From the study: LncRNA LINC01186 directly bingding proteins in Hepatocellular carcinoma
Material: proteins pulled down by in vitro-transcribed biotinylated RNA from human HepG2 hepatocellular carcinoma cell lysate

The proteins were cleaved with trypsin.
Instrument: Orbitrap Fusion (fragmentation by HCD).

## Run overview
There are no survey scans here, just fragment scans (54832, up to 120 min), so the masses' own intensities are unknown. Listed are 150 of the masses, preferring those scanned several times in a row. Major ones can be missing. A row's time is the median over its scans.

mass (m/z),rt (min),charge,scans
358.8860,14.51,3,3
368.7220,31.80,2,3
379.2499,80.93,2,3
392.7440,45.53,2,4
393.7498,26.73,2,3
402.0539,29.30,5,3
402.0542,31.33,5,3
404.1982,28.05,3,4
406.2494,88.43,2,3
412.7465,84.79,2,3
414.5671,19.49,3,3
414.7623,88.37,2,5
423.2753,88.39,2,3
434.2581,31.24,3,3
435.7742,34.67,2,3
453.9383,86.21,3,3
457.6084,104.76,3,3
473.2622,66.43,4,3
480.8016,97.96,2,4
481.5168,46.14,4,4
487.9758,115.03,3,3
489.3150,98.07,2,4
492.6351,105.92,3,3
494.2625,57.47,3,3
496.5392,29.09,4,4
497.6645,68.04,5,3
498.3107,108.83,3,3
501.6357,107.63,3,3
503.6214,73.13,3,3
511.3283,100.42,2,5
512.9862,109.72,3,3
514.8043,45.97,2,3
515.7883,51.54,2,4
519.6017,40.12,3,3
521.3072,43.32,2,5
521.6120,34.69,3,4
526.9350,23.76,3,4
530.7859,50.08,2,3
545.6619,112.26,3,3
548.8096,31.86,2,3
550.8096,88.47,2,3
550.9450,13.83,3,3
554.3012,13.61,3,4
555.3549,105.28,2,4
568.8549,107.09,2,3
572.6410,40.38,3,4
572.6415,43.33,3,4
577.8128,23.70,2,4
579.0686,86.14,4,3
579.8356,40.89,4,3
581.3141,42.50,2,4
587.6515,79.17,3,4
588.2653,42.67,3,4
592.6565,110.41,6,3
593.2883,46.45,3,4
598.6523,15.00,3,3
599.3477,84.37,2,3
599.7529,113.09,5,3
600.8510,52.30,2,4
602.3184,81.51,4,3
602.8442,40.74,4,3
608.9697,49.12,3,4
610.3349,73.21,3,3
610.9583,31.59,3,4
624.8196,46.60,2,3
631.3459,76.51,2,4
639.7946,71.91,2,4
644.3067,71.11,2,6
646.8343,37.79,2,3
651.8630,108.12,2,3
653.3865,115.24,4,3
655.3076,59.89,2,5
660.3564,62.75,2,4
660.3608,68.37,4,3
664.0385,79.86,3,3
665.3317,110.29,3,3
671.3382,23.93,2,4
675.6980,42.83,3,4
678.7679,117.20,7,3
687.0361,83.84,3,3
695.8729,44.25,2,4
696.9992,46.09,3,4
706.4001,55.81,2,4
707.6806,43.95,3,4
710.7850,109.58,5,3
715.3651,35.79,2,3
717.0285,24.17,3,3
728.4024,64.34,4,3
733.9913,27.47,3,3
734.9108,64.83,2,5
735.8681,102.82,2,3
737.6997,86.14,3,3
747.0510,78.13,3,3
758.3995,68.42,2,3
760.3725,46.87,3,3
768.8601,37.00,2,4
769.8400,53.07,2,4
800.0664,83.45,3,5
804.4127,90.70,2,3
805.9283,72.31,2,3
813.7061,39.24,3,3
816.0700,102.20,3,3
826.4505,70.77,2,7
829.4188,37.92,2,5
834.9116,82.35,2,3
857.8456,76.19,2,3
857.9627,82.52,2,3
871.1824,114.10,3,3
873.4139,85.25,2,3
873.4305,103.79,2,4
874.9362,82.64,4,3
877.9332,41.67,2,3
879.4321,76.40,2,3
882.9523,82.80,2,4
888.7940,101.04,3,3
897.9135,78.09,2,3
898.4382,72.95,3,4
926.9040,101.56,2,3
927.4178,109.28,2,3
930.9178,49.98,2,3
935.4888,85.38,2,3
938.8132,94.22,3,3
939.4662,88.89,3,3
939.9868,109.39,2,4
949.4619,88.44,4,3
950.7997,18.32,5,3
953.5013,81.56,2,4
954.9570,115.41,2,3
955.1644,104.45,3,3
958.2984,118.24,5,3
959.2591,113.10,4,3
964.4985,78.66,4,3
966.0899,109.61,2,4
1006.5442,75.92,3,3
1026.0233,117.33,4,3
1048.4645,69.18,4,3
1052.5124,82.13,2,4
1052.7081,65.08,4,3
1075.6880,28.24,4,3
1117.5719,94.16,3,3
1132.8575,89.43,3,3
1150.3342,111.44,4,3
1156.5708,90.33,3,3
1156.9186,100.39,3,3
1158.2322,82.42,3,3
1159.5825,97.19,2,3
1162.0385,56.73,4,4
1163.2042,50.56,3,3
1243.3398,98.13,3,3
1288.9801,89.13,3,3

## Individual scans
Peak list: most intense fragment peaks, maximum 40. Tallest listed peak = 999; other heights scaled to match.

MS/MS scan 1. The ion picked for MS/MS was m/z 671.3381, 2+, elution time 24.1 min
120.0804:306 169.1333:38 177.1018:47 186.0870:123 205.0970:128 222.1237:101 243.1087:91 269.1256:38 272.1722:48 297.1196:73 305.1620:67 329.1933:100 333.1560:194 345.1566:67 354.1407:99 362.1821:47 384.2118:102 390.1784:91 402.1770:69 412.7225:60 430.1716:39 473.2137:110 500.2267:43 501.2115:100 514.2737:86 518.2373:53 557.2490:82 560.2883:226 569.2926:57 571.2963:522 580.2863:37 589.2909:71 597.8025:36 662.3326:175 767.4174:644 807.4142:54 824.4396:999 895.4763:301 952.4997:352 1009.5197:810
Assignments: 120.0804 is F immonium | 177.1018 is a2 | 186.0870 is internal-GQ | 205.0970 is b2 | 243.1087 is internal-GQG | 272.1722 is y2 | 305.1620 is a3 | 329.1933 is y3 | 333.1560 is b3 | 362.1821 is a4 | 384.2118 is y8^2 | 390.1784 is b4 | 412.7225 is y9^2 | 430.1716 is b5-NH3 | 500.2267 is b6-H2O | 501.2115 is b6-NH3 | 514.2737 is y5 | 518.2373 is b6 | 557.2490 is b7-H2O | 569.2926 is y13^2 | 571.2963 is y6 | 589.2909 is y14-NH3^2 | 597.8025 is y14^2 | 662.3326 is p-H2O^2 | 767.4174 is y8 | 807.4142 is y9-NH3 | 824.4396 is y9 | 895.4763 is y10 | 952.4997 is y11 | 1009.5197 is y12
Rank 1: FGQGGAGPVGGQGPR, 99%
Protein: Splicing factor, proline- and glutamine-rich (SFPQ, P23246)

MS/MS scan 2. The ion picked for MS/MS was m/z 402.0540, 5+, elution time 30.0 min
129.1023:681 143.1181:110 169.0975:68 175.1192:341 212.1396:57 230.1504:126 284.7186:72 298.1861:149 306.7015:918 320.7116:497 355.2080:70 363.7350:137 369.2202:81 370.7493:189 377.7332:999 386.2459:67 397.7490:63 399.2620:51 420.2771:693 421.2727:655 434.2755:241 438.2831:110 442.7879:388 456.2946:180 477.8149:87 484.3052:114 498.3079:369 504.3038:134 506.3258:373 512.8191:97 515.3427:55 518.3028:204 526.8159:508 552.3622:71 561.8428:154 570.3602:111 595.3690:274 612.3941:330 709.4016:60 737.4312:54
Assignments: 175.1192 is y1 | 298.1861 is y5-NH3^2 | 306.7015 is y5^2 | 355.2080 is internal-TRP | 438.2831 is internal-PRAL | 456.2946 is y12^3 | 515.3427 is y4 | 526.8159 is y9-NH3^2 | 595.3690 is y5-NH3 | 612.3941 is y5
Rank 1: VMLPKAALLVTTRPRALR, 60%
Protein: NACHT, LRR and PYD domains-containing protein 2 (NLRP2, Q9NX02), if the peptide is right

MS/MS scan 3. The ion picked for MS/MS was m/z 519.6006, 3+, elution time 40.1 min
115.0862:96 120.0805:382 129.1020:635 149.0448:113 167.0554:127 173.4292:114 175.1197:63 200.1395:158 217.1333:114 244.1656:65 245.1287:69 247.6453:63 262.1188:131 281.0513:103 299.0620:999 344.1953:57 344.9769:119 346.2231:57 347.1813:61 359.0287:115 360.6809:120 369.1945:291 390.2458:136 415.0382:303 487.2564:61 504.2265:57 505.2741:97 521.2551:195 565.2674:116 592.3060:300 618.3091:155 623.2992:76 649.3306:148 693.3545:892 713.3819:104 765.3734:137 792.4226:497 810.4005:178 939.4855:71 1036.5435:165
Assignments: 120.0805 is F immonium | 129.1020 is y1-H2O | 217.1333 is internal-PF-CO | 245.1287 is internal-PF | 262.1188 is internal-FN | 344.1953 is internal-PFV | 347.1813 is y6^2 | 390.2458 is y3 | 504.2265 is b4-NH3 | 505.2741 is y4 | 521.2551 is b4 | 592.3060 is y5 | 618.3091 is b5 | 649.3306 is y11^2 | 693.3545 is y6 | 713.3819 is y12^2 | 765.3734 is b6 | 792.4226 is y7 | 939.4855 is y8 | 1036.5435 is y9
Rank 1: MKFNPFVTSDRSK, 99%
Protein: Large ribosomal subunit protein uL24 (RPL26, P61254) (or a close relative)

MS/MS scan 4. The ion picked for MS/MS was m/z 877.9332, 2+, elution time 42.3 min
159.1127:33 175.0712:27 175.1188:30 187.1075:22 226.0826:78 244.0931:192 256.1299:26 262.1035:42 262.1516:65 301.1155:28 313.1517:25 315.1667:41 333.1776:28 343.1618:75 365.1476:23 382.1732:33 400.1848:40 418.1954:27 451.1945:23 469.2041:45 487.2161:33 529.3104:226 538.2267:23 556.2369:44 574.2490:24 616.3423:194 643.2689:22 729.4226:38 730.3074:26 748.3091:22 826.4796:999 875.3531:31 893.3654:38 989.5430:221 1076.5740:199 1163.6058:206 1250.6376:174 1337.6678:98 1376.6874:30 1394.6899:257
Assignments: 159.1127 is internal-SV-CO | 175.0712 is b2 | 175.1188 is y1 | 187.1075 is internal-SV | 244.0931 is b3-H2O | 256.1299 is internal-SPA | 262.1035 is b3 | 262.1516 is y2 | 343.1618 is b4-H2O | 400.1848 is b5-H2O | 418.1954 is b5 | 487.2161 is b6-H2O | 529.3104 is y5 | 574.2490 is b7-H2O | 616.3423 is y6 | 729.4226 is y7 | 748.3091 is b9-H2O | 826.4796 is y8 | 989.5430 is y9 | 1076.5740 is y10 | 1163.6058 is y11 | 1250.6376 is y12 | 1337.6678 is y13 | 1376.6874 is y14-H2O | 1394.6899 is y14
Rank 1: SSSVGSSSSYPISPAVSR, 99%
Protein: Plectin (PLEC, Q15149)

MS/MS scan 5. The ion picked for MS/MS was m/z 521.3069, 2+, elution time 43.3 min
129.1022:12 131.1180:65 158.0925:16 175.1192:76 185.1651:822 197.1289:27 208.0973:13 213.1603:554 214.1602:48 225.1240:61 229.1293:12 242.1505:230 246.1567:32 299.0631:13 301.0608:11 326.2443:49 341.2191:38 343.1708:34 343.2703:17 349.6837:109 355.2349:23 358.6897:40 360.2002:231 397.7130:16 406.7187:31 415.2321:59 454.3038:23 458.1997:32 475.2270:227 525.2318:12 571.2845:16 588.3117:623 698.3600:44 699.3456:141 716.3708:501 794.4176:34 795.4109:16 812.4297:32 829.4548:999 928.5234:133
Assignments: 158.0925 is y1-NH3 | 175.1192 is y1 | 185.1651 is a2 | 213.1603 is b2 | 229.1293 is y2-NH3 | 242.1505 is internal-LQ | 246.1567 is y2 | 326.2443 is b3 | 341.2191 is internal-VLQ | 343.1708 is y3-NH3 | 349.6837 is y6-H2O^2 | 355.2349 is internal-LQI | 358.6897 is y6^2 | 360.2002 is y3 | 406.7187 is y7-NH3^2 | 415.2321 is y7^2 | 454.3038 is b4 | 458.1997 is y4-NH3 | 475.2270 is y4 | 571.2845 is y5-NH3 | 588.3117 is y5 | 698.3600 is y6-H2O | 699.3456 is y6-NH3 | 716.3708 is y6 | 812.4297 is y7-NH3 | 829.4548 is y7 | 928.5234 is y8
Rank 1: IVLQIDNAR, 99%
Protein: Keratin, type I cytoskeletal 18 (KRT18, P05783) (or a close relative)

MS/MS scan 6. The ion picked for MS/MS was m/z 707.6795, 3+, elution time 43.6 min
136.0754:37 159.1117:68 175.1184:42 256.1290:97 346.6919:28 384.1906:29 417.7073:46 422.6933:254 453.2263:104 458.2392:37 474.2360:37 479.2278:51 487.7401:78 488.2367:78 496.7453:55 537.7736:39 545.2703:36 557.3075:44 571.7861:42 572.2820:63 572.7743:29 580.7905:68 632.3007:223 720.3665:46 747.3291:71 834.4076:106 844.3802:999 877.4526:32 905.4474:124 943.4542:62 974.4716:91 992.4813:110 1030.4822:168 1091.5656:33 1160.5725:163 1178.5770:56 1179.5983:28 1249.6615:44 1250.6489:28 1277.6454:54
Assignments: 136.0754 is Y immonium | 175.1184 is y1 | 384.1906 is y3-NH3 | 417.7073 is b7^2 | 422.6933 is y8^2 | 453.2263 is b8^2 | 458.2392 is y4 | 487.7401 is b9-H2O^2 | 488.2367 is b9-NH3^2 | 496.7453 is b9^2 | 537.7736 is b10-NH3^2 | 545.2703 is y5 | 557.3075 is b5 | 580.7905 is b11-H2O^2 | 632.3007 is y6 | 720.3665 is b6 | 747.3291 is y7 | 834.4076 is b7 | 844.3802 is y8 | 877.4526 is a8 | 905.4474 is b8 | 943.4542 is y9 | 974.4716 is b9-H2O | 992.4813 is b9 | 1030.4822 is y10 | 1091.5656 is b10 | 1160.5725 is b11-H2O | 1178.5770 is b11 | 1249.6615 is a12 | 1277.6454 is b12
Rank 1: ALRTDYNASVSVPDSSGPER, 99%
Protein: Heterogeneous nuclear ribonucleoprotein K (HNRNPK, P61978)

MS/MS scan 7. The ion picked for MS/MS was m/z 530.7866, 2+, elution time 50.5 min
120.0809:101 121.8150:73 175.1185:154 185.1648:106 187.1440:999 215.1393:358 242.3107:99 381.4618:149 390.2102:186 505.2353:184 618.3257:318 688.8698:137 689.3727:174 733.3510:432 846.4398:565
Assignments: 175.1185 is y1 | 187.1440 is a2 | 215.1393 is b2 | 390.2102 is y3 | 505.2353 is y4 | 618.3257 is y5 | 733.3510 is y6 | 846.4398 is y7
Rank 1: TLLDIDNTR, 99%
Protein: Keratin, type I cytoskeletal 9 (KRT9, P35527) (or a close relative), a common contaminant

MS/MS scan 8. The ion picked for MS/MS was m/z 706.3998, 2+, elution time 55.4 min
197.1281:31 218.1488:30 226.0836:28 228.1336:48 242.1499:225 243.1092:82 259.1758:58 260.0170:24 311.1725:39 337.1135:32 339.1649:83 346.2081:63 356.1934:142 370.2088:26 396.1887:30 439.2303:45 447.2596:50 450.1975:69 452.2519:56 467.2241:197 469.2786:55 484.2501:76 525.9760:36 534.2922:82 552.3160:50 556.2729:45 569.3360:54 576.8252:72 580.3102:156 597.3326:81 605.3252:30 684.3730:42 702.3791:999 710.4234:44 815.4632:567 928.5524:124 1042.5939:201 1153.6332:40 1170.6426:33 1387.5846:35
Assignments: 218.1488 is y2 | 228.1336 is internal-NI | 242.1499 is b3 | 243.1092 is internal-QN | 346.2081 is y4 | 356.1934 is internal-LQN | 370.2088 is b4 | 447.2596 is y5 | 467.2241 is b5-NH3 | 469.2786 is internal-LQNI | 484.2501 is b5 | 534.2922 is y6 | 576.8252 is y12-H2O^2 | 580.3102 is b6-NH3 | 597.3326 is b6 | 605.3252 is y7 | 684.3730 is y8-H2O | 702.3791 is y8 | 710.4234 is b7 | 815.4632 is y9 | 928.5524 is y10 | 1042.5939 is y11 | 1153.6332 is y12-NH3 | 1170.6426 is y12
Rank 1: GALQNIIPASTGAAK, 99%
Protein: Glyceraldehyde-3-phosphate dehydrogenase (GAPDH, P04406)

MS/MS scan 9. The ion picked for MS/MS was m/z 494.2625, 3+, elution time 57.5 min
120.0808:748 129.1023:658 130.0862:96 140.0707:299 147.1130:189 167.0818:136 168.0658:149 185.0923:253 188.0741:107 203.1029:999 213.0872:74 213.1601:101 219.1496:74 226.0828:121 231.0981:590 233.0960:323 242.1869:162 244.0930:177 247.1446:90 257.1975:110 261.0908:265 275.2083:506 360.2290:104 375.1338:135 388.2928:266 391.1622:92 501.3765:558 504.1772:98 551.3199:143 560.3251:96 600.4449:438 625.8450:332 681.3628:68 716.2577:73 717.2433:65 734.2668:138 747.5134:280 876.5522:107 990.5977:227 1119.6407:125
Assignments: 120.0808 is F immonium | 129.1023 is y1-H2O | 130.0862 is y1-NH3 | 147.1130 is y1 | 203.1029 is a2 | 213.0872 is b2-H2O | 213.1601 is internal-VL | 219.1496 is internal-FV-CO | 226.0828 is internal-EN-H2O | 231.0981 is b2 | 233.0960 is internal-EM-CO | 242.1869 is internal-IK | 244.0930 is internal-EN | 247.1446 is internal-FV | 257.1975 is y2-H2O | 261.0908 is internal-EM | 275.2083 is y2 | 360.2290 is internal-FVL | 375.1338 is internal-MEN | 388.2928 is y3 | 391.1622 is internal-NEF | 501.3765 is y4 | 504.1772 is internal-EMEN | 551.3199 is y9-H2O^2 | 560.3251 is y9^2 | 600.4449 is y5 | 625.8450 is y10^2 | 681.3628 is y11-H2O^2 | 716.2577 is b6-H2O | 717.2433 is b6-NH3 | 734.2668 is b6 | 747.5134 is y6 | 876.5522 is y7 | 990.5977 is y8 | 1119.6407 is y9
Rank 1: TEMENEFVLIKK, 99%
Protein: Keratin, type II cytoskeletal 8 (KRT8, P05787) (or a close relative)

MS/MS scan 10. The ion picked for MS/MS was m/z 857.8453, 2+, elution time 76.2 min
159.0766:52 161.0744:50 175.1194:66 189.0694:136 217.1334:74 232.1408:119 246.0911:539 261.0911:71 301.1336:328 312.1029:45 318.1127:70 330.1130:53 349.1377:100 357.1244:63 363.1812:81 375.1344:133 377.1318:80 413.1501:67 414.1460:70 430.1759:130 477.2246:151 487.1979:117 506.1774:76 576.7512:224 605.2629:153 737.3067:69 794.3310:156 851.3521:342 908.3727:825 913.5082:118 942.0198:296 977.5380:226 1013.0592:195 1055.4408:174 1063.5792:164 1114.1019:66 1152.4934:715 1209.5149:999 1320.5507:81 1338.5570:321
Assignments: 161.0744 is a2 | 175.1194 is y1 | 189.0694 is b2 | 232.1408 is y2 | 246.0911 is b3 | 261.0911 is internal-ME | 318.1127 is internal-GME | 349.1377 is a4 | 357.1244 is internal-MEN-H2O | 363.1812 is y3 | 375.1344 is internal-MEN | 377.1318 is b4 | 477.2246 is y4 | 506.1774 is b5 | 576.7512 is y11^2 | 605.2629 is y12^2 | 737.3067 is y6 | 794.3310 is y7 | 851.3521 is y8 | 908.3727 is y9 | 1055.4408 is y10 | 1152.4934 is y11 | 1209.5149 is y12 | 1320.5507 is y13-H2O | 1338.5570 is y13
Rank 1: MGGMEGPFGGGMENMGR, 99%
Protein: Heterogeneous nuclear ribonucleoprotein M (HNRNPM, P52272)

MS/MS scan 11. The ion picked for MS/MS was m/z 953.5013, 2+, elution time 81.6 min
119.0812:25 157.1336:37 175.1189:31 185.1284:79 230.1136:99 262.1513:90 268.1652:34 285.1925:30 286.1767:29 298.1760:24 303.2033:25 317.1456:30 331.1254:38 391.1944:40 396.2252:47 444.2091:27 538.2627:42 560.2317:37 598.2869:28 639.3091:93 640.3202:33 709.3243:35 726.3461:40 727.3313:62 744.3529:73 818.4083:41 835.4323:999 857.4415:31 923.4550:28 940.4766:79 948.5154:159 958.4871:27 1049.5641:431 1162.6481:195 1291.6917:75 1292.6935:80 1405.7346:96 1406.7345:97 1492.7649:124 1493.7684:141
Assignments: 157.1336 is a2 | 175.1189 is y1 | 185.1284 is b2 | 230.1136 is internal-TQ | 262.1513 is y2 | 268.1652 is b3-H2O | 286.1767 is b3 | 298.1760 is internal-PVT | 317.1456 is internal-TQS | 331.1254 is internal-SNE | 391.1944 is y3 | 396.2252 is b4-H2O | 444.2091 is internal-SNEI | 538.2627 is y4 | 598.2869 is b6-NH3 | 639.3091 is y5 | 726.3461 is b7-H2O | 727.3313 is b7-NH3 | 744.3529 is b7 | 818.4083 is y7-NH3 | 835.4323 is y7 | 857.4415 is b8 | 940.4766 is b9-H2O | 948.5154 is y8 | 958.4871 is b9 | 1049.5641 is y9 | 1162.6481 is y10 | 1291.6917 is y11 | 1292.6935 is y11 13C | 1405.7346 is y12 | 1406.7345 is y12 13C | 1492.7649 is y13 | 1493.7684 is y13 13C
Rank 1: LATQSNEITIPVTFESR, 99%
Protein: Heat shock protein beta-1 (HSPB1, P04792)

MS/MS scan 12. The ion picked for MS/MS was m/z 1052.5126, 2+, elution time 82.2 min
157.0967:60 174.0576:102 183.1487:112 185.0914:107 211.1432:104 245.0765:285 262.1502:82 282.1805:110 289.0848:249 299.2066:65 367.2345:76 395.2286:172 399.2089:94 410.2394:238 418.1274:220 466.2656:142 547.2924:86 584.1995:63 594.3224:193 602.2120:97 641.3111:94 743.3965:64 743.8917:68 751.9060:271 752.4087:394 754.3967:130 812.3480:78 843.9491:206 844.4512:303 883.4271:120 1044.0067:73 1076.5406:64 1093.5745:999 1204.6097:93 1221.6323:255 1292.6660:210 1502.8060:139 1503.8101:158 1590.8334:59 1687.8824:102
Assignments: 157.0967 is internal-PS-CO | 174.0576 is b1 | 183.1487 is internal-PL-CO | 185.0914 is internal-PS | 211.1432 is internal-PL | 245.0765 is internal-DE | 262.1502 is y2 | 282.1805 is internal-PLA | 289.0848 is b2 | 395.2286 is internal-PSPL | 399.2089 is y3 | 410.2394 is internal-PLAQ | 418.1274 is b3 | 466.2656 is internal-PSPLA | 547.2924 is y9^2 | 584.1995 is b5-H2O | 594.3224 is internal-PSPLAQ | 602.2120 is b5 | 641.3111 is y5 | 743.3965 is y13-NH3^2 | 743.8917 is y13-NH3^2 13C | 751.9060 is y13^2 | 752.4087 is y13^2 13C | 754.3967 is y6 | 812.3480 is b7 | 843.9491 is y15^2 | 844.4512 is y15^2 13C | 1076.5406 is y9-NH3 | 1093.5745 is y9 | 1204.6097 is y10-NH3 | 1221.6323 is y10 | 1292.6660 is y11 | 1502.8060 is y13 | 1503.8101 is y13 13C
Rank 1: [Acetyl]-MDEPSPLAQPLELNQHSR, 99%
Protein: Acetyl-CoA carboxylase 1 (ACACA, Q13085)

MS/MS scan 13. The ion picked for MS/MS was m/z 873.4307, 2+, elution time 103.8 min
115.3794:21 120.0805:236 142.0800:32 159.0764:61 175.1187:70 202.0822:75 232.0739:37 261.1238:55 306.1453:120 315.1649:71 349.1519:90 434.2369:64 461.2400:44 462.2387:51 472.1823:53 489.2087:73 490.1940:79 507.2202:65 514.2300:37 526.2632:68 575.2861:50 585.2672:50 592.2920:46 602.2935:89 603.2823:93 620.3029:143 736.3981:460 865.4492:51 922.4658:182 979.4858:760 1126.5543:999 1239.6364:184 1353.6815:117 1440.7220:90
Assignments: 120.0805 is F immonium | 159.0764 is b2 | 175.1187 is y1 | 202.0822 is internal-SN | 306.1453 is b3 | 315.1649 is internal-SNL | 349.1519 is internal-FSN | 461.2400 is internal-PLSY | 462.2387 is internal-FSNL | 489.2087 is b5-H2O | 490.1940 is b5-NH3 | 507.2202 is b5 | 526.2632 is y4 | 602.2935 is b6-H2O | 603.2823 is b6-NH3 | 620.3029 is b6 | 736.3981 is y6 | 865.4492 is y7 | 922.4658 is y8 | 979.4858 is y9 | 1126.5543 is y10 | 1239.6364 is y11 | 1353.6815 is y12 | 1440.7220 is y13
Rank 1: SAFSNLFGGEPLSYTR, 99%
Protein: Transferrin receptor protein 1 (TFRC, P02786)

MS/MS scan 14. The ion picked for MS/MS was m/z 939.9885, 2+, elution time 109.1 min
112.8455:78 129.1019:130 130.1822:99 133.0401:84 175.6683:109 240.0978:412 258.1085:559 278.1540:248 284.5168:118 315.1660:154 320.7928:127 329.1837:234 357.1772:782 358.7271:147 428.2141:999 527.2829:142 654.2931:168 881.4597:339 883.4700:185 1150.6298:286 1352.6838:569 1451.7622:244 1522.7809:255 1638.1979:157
Assignments: 129.1019 is y1-H2O | 240.0978 is b3-H2O | 258.1085 is b3 | 278.1540 is y2 | 315.1660 is internal-SGVA | 329.1837 is a4 | 357.1772 is b4 | 428.2141 is b5 | 527.2829 is b6 | 654.2931 is y5 | 881.4597 is y7 | 883.4700 is y17^2 | 1150.6298 is y10 | 1352.6838 is y12 | 1451.7622 is y13 | 1522.7809 is y14
Rank 1: [Acetyl]-ASGVAVSDGVIKVFNDMK, 99%
Protein: Cofilin-1 (CFL1, P23528)

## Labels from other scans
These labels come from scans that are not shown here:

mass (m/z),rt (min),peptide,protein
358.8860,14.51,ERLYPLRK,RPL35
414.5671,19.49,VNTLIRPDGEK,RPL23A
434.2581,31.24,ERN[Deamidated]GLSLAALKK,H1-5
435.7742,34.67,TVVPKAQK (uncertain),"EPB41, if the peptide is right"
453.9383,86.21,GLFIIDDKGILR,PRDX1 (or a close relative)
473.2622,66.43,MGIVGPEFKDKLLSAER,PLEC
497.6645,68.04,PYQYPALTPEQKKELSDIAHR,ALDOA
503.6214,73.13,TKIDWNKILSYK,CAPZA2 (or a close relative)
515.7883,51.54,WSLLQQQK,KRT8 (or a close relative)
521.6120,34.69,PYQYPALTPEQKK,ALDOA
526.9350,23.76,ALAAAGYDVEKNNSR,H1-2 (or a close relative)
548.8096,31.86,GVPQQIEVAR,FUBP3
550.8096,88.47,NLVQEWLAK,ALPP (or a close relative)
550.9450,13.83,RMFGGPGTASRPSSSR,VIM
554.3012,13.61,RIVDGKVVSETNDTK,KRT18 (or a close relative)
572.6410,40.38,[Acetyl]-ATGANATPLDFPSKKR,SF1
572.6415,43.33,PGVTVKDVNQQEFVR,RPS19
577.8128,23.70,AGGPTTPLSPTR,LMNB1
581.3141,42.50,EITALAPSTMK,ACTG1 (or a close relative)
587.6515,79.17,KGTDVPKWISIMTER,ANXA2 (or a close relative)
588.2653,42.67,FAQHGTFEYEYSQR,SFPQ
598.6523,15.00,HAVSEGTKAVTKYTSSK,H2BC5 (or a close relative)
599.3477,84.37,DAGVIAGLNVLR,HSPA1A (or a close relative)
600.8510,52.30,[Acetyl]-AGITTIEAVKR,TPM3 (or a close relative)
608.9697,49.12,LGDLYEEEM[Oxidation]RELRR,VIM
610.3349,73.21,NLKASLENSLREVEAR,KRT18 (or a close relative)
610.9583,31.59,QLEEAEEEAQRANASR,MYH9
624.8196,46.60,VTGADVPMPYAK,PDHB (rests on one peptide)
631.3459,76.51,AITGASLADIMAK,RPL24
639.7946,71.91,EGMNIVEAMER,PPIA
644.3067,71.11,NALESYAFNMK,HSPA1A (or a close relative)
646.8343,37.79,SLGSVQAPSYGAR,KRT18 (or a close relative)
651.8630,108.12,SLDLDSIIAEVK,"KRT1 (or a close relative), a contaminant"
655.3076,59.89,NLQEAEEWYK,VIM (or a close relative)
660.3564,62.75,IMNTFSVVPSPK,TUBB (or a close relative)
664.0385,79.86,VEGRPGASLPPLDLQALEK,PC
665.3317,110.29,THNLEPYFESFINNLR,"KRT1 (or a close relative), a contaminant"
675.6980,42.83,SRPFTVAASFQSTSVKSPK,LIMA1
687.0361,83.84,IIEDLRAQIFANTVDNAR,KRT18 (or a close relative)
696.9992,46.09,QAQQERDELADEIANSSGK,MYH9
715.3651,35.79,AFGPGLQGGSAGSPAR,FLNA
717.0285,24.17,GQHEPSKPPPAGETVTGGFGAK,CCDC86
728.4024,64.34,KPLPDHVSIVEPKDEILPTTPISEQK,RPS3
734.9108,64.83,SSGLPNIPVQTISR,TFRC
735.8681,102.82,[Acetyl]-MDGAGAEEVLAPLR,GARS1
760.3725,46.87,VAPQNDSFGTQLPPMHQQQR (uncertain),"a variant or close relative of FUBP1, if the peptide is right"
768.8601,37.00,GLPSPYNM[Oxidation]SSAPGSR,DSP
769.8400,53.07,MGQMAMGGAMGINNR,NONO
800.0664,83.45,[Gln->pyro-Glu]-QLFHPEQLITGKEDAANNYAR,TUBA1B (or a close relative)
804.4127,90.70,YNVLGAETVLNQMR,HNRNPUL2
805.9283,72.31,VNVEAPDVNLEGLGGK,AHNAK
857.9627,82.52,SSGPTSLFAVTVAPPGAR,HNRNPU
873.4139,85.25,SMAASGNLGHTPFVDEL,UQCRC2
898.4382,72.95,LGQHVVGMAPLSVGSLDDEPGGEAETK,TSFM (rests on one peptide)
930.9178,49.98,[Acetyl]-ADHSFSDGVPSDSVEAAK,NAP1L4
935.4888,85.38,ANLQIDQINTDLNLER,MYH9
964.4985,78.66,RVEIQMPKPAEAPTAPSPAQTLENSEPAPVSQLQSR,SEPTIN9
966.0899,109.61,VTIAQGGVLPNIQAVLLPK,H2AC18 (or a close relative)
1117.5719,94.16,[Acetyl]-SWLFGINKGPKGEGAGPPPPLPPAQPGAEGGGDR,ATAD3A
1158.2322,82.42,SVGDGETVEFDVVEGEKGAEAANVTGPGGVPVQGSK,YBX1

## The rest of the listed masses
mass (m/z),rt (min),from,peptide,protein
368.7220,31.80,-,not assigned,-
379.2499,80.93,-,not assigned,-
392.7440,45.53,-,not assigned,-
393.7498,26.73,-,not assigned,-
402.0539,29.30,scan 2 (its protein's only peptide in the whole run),VMLPKAALLVTTRPRALR (uncertain),"NLRP2, if the peptide is right (rests on one peptide)"
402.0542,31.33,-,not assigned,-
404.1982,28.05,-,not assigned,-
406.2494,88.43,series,"likely a PEG-type polymer or detergent, in a series with steps of C2H4O",-
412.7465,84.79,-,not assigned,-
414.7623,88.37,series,"likely a PEG-type polymer or detergent, in a series with steps of C2H4O",-
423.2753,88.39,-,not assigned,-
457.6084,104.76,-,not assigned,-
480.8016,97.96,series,"likely a PEG-type polymer or detergent, in a series with steps of C2H4O",-
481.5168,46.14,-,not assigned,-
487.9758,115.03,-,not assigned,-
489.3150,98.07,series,"likely a PEG-type polymer or detergent, in a series with steps of C2H4O",-
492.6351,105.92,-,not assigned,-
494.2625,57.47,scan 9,TEMENEFVLIKK,KRT8 (or a close relative)
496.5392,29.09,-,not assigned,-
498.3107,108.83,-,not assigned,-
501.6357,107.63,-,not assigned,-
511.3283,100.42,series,"likely a PEG-type polymer or detergent, in a series with steps of C2H4O",-
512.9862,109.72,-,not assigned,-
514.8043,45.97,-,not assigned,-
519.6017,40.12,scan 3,MKFNPFVTSDRSK,RPL26 (or a close relative)
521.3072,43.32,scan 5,IVLQIDNAR,KRT18 (or a close relative)
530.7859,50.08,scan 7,TLLDIDNTR,"KRT9 (or a close relative), a contaminant"
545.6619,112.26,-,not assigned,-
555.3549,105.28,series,"likely a PEG-type polymer or detergent, in a series with steps of C2H4O",-
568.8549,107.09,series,"likely a PEG-type polymer or detergent, in a series with steps of C2H4O",-
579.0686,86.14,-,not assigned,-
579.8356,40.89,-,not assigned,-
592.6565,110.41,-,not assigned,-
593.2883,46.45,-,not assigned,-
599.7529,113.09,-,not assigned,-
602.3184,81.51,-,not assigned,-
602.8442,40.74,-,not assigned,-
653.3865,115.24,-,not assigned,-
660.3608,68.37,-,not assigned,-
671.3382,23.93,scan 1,FGQGGAGPVGGQGPR,SFPQ
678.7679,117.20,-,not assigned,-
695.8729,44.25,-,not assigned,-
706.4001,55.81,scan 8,GALQNIIPASTGAAK,GAPDH
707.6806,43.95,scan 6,ALRTDYNASVSVPDSSGPER,HNRNPK
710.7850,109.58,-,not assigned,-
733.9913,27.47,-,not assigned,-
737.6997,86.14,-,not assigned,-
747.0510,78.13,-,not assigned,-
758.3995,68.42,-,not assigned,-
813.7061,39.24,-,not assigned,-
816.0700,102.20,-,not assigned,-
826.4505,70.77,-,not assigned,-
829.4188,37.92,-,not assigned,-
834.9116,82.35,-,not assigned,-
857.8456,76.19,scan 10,MGGMEGPFGGGMENMGR,HNRNPM
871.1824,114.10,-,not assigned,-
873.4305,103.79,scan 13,SAFSNLFGGEPLSYTR,TFRC
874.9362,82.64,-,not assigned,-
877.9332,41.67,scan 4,SSSVGSSSSYPISPAVSR,PLEC
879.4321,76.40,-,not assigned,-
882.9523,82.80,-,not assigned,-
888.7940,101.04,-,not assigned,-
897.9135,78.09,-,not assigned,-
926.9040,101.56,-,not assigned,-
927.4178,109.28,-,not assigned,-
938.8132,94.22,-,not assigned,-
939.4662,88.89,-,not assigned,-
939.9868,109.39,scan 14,[Acetyl]-ASGVAVSDGVIKVFNDMK,CFL1
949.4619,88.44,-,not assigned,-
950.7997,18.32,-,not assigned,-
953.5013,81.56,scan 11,LATQSNEITIPVTFESR,HSPB1
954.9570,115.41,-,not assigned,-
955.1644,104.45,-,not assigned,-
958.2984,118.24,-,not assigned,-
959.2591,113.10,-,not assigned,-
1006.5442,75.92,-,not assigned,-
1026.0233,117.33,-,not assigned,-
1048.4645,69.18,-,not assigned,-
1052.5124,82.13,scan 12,[Acetyl]-MDEPSPLAQPLELNQHSR,ACACA
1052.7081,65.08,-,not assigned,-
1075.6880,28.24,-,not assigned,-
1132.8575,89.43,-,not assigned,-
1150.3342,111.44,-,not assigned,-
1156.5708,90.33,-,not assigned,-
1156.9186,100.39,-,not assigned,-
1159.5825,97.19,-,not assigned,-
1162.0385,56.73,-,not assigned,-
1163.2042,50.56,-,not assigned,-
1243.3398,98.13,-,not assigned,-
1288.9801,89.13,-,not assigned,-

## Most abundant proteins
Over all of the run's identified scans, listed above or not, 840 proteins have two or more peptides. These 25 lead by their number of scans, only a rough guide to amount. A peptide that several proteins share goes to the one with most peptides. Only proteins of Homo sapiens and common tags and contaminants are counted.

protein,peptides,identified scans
"Myosin-9 (MYH9, P35579)",139,230
"Actin, cytoplasmic 2 (ACTG1, P63261) (or a close relative)",34,170
"Keratin, type II cytoskeletal 8 (KRT8, P05787)",68,158
"Vimentin (VIM, P08670)",65,152
"Keratin, type I cytoskeletal 18 (KRT18, P05783)",52,136
"Neuroblast differentiation-associated protein AHNAK (AHNAK, Q09666)",94,135
"Keratin, type I cytoskeletal 9 (KRT9, P35527), a common contaminant",36,130
"Plectin (PLEC, Q15149)",98,114
"Endoplasmic reticulum chaperone BiP (HSPA5, P11021)",47,109
"Keratin, type II cytoskeletal 1 (KRT1, P04264), a common contaminant",49,100
"Spectrin beta chain, non-erythrocytic 1 (SPTBN1, Q01082)",63,87
"Pyruvate carboxylase, mitochondrial (PC, P11498)",50,86
"Spectrin alpha chain, non-erythrocytic 1 (SPTAN1, Q13813)",68,72
"Heat shock cognate 71 kDa protein (HSPA8, P11142)",32,71
"Filamin-A (FLNA, P21333)",55,68
"Histone H1.2 (H1-2, P16403)",28,66
"Prelamin-A/C (LMNA, P02545)",49,64
"Heterogeneous nuclear ribonucleoprotein M (HNRNPM, P52272)",29,62
"Desmoplakin (DSP, P15924)",50,58
"Non-POU domain-containing octamer-binding protein (NONO, Q15233)",27,58
"Keratin, type I cytoskeletal 10 (KRT10, P13645), a common contaminant",31,54
"Acetyl-CoA carboxylase 1 (ACACA, Q13085)",37,48
"LIM domain and actin-binding protein 1 (LIMA1, Q9UHB6)",27,47
"60 kDa heat shock protein, mitochondrial (HSPD1, P10809)",32,46
"Tubulin beta chain (TUBB, P07437)",18,46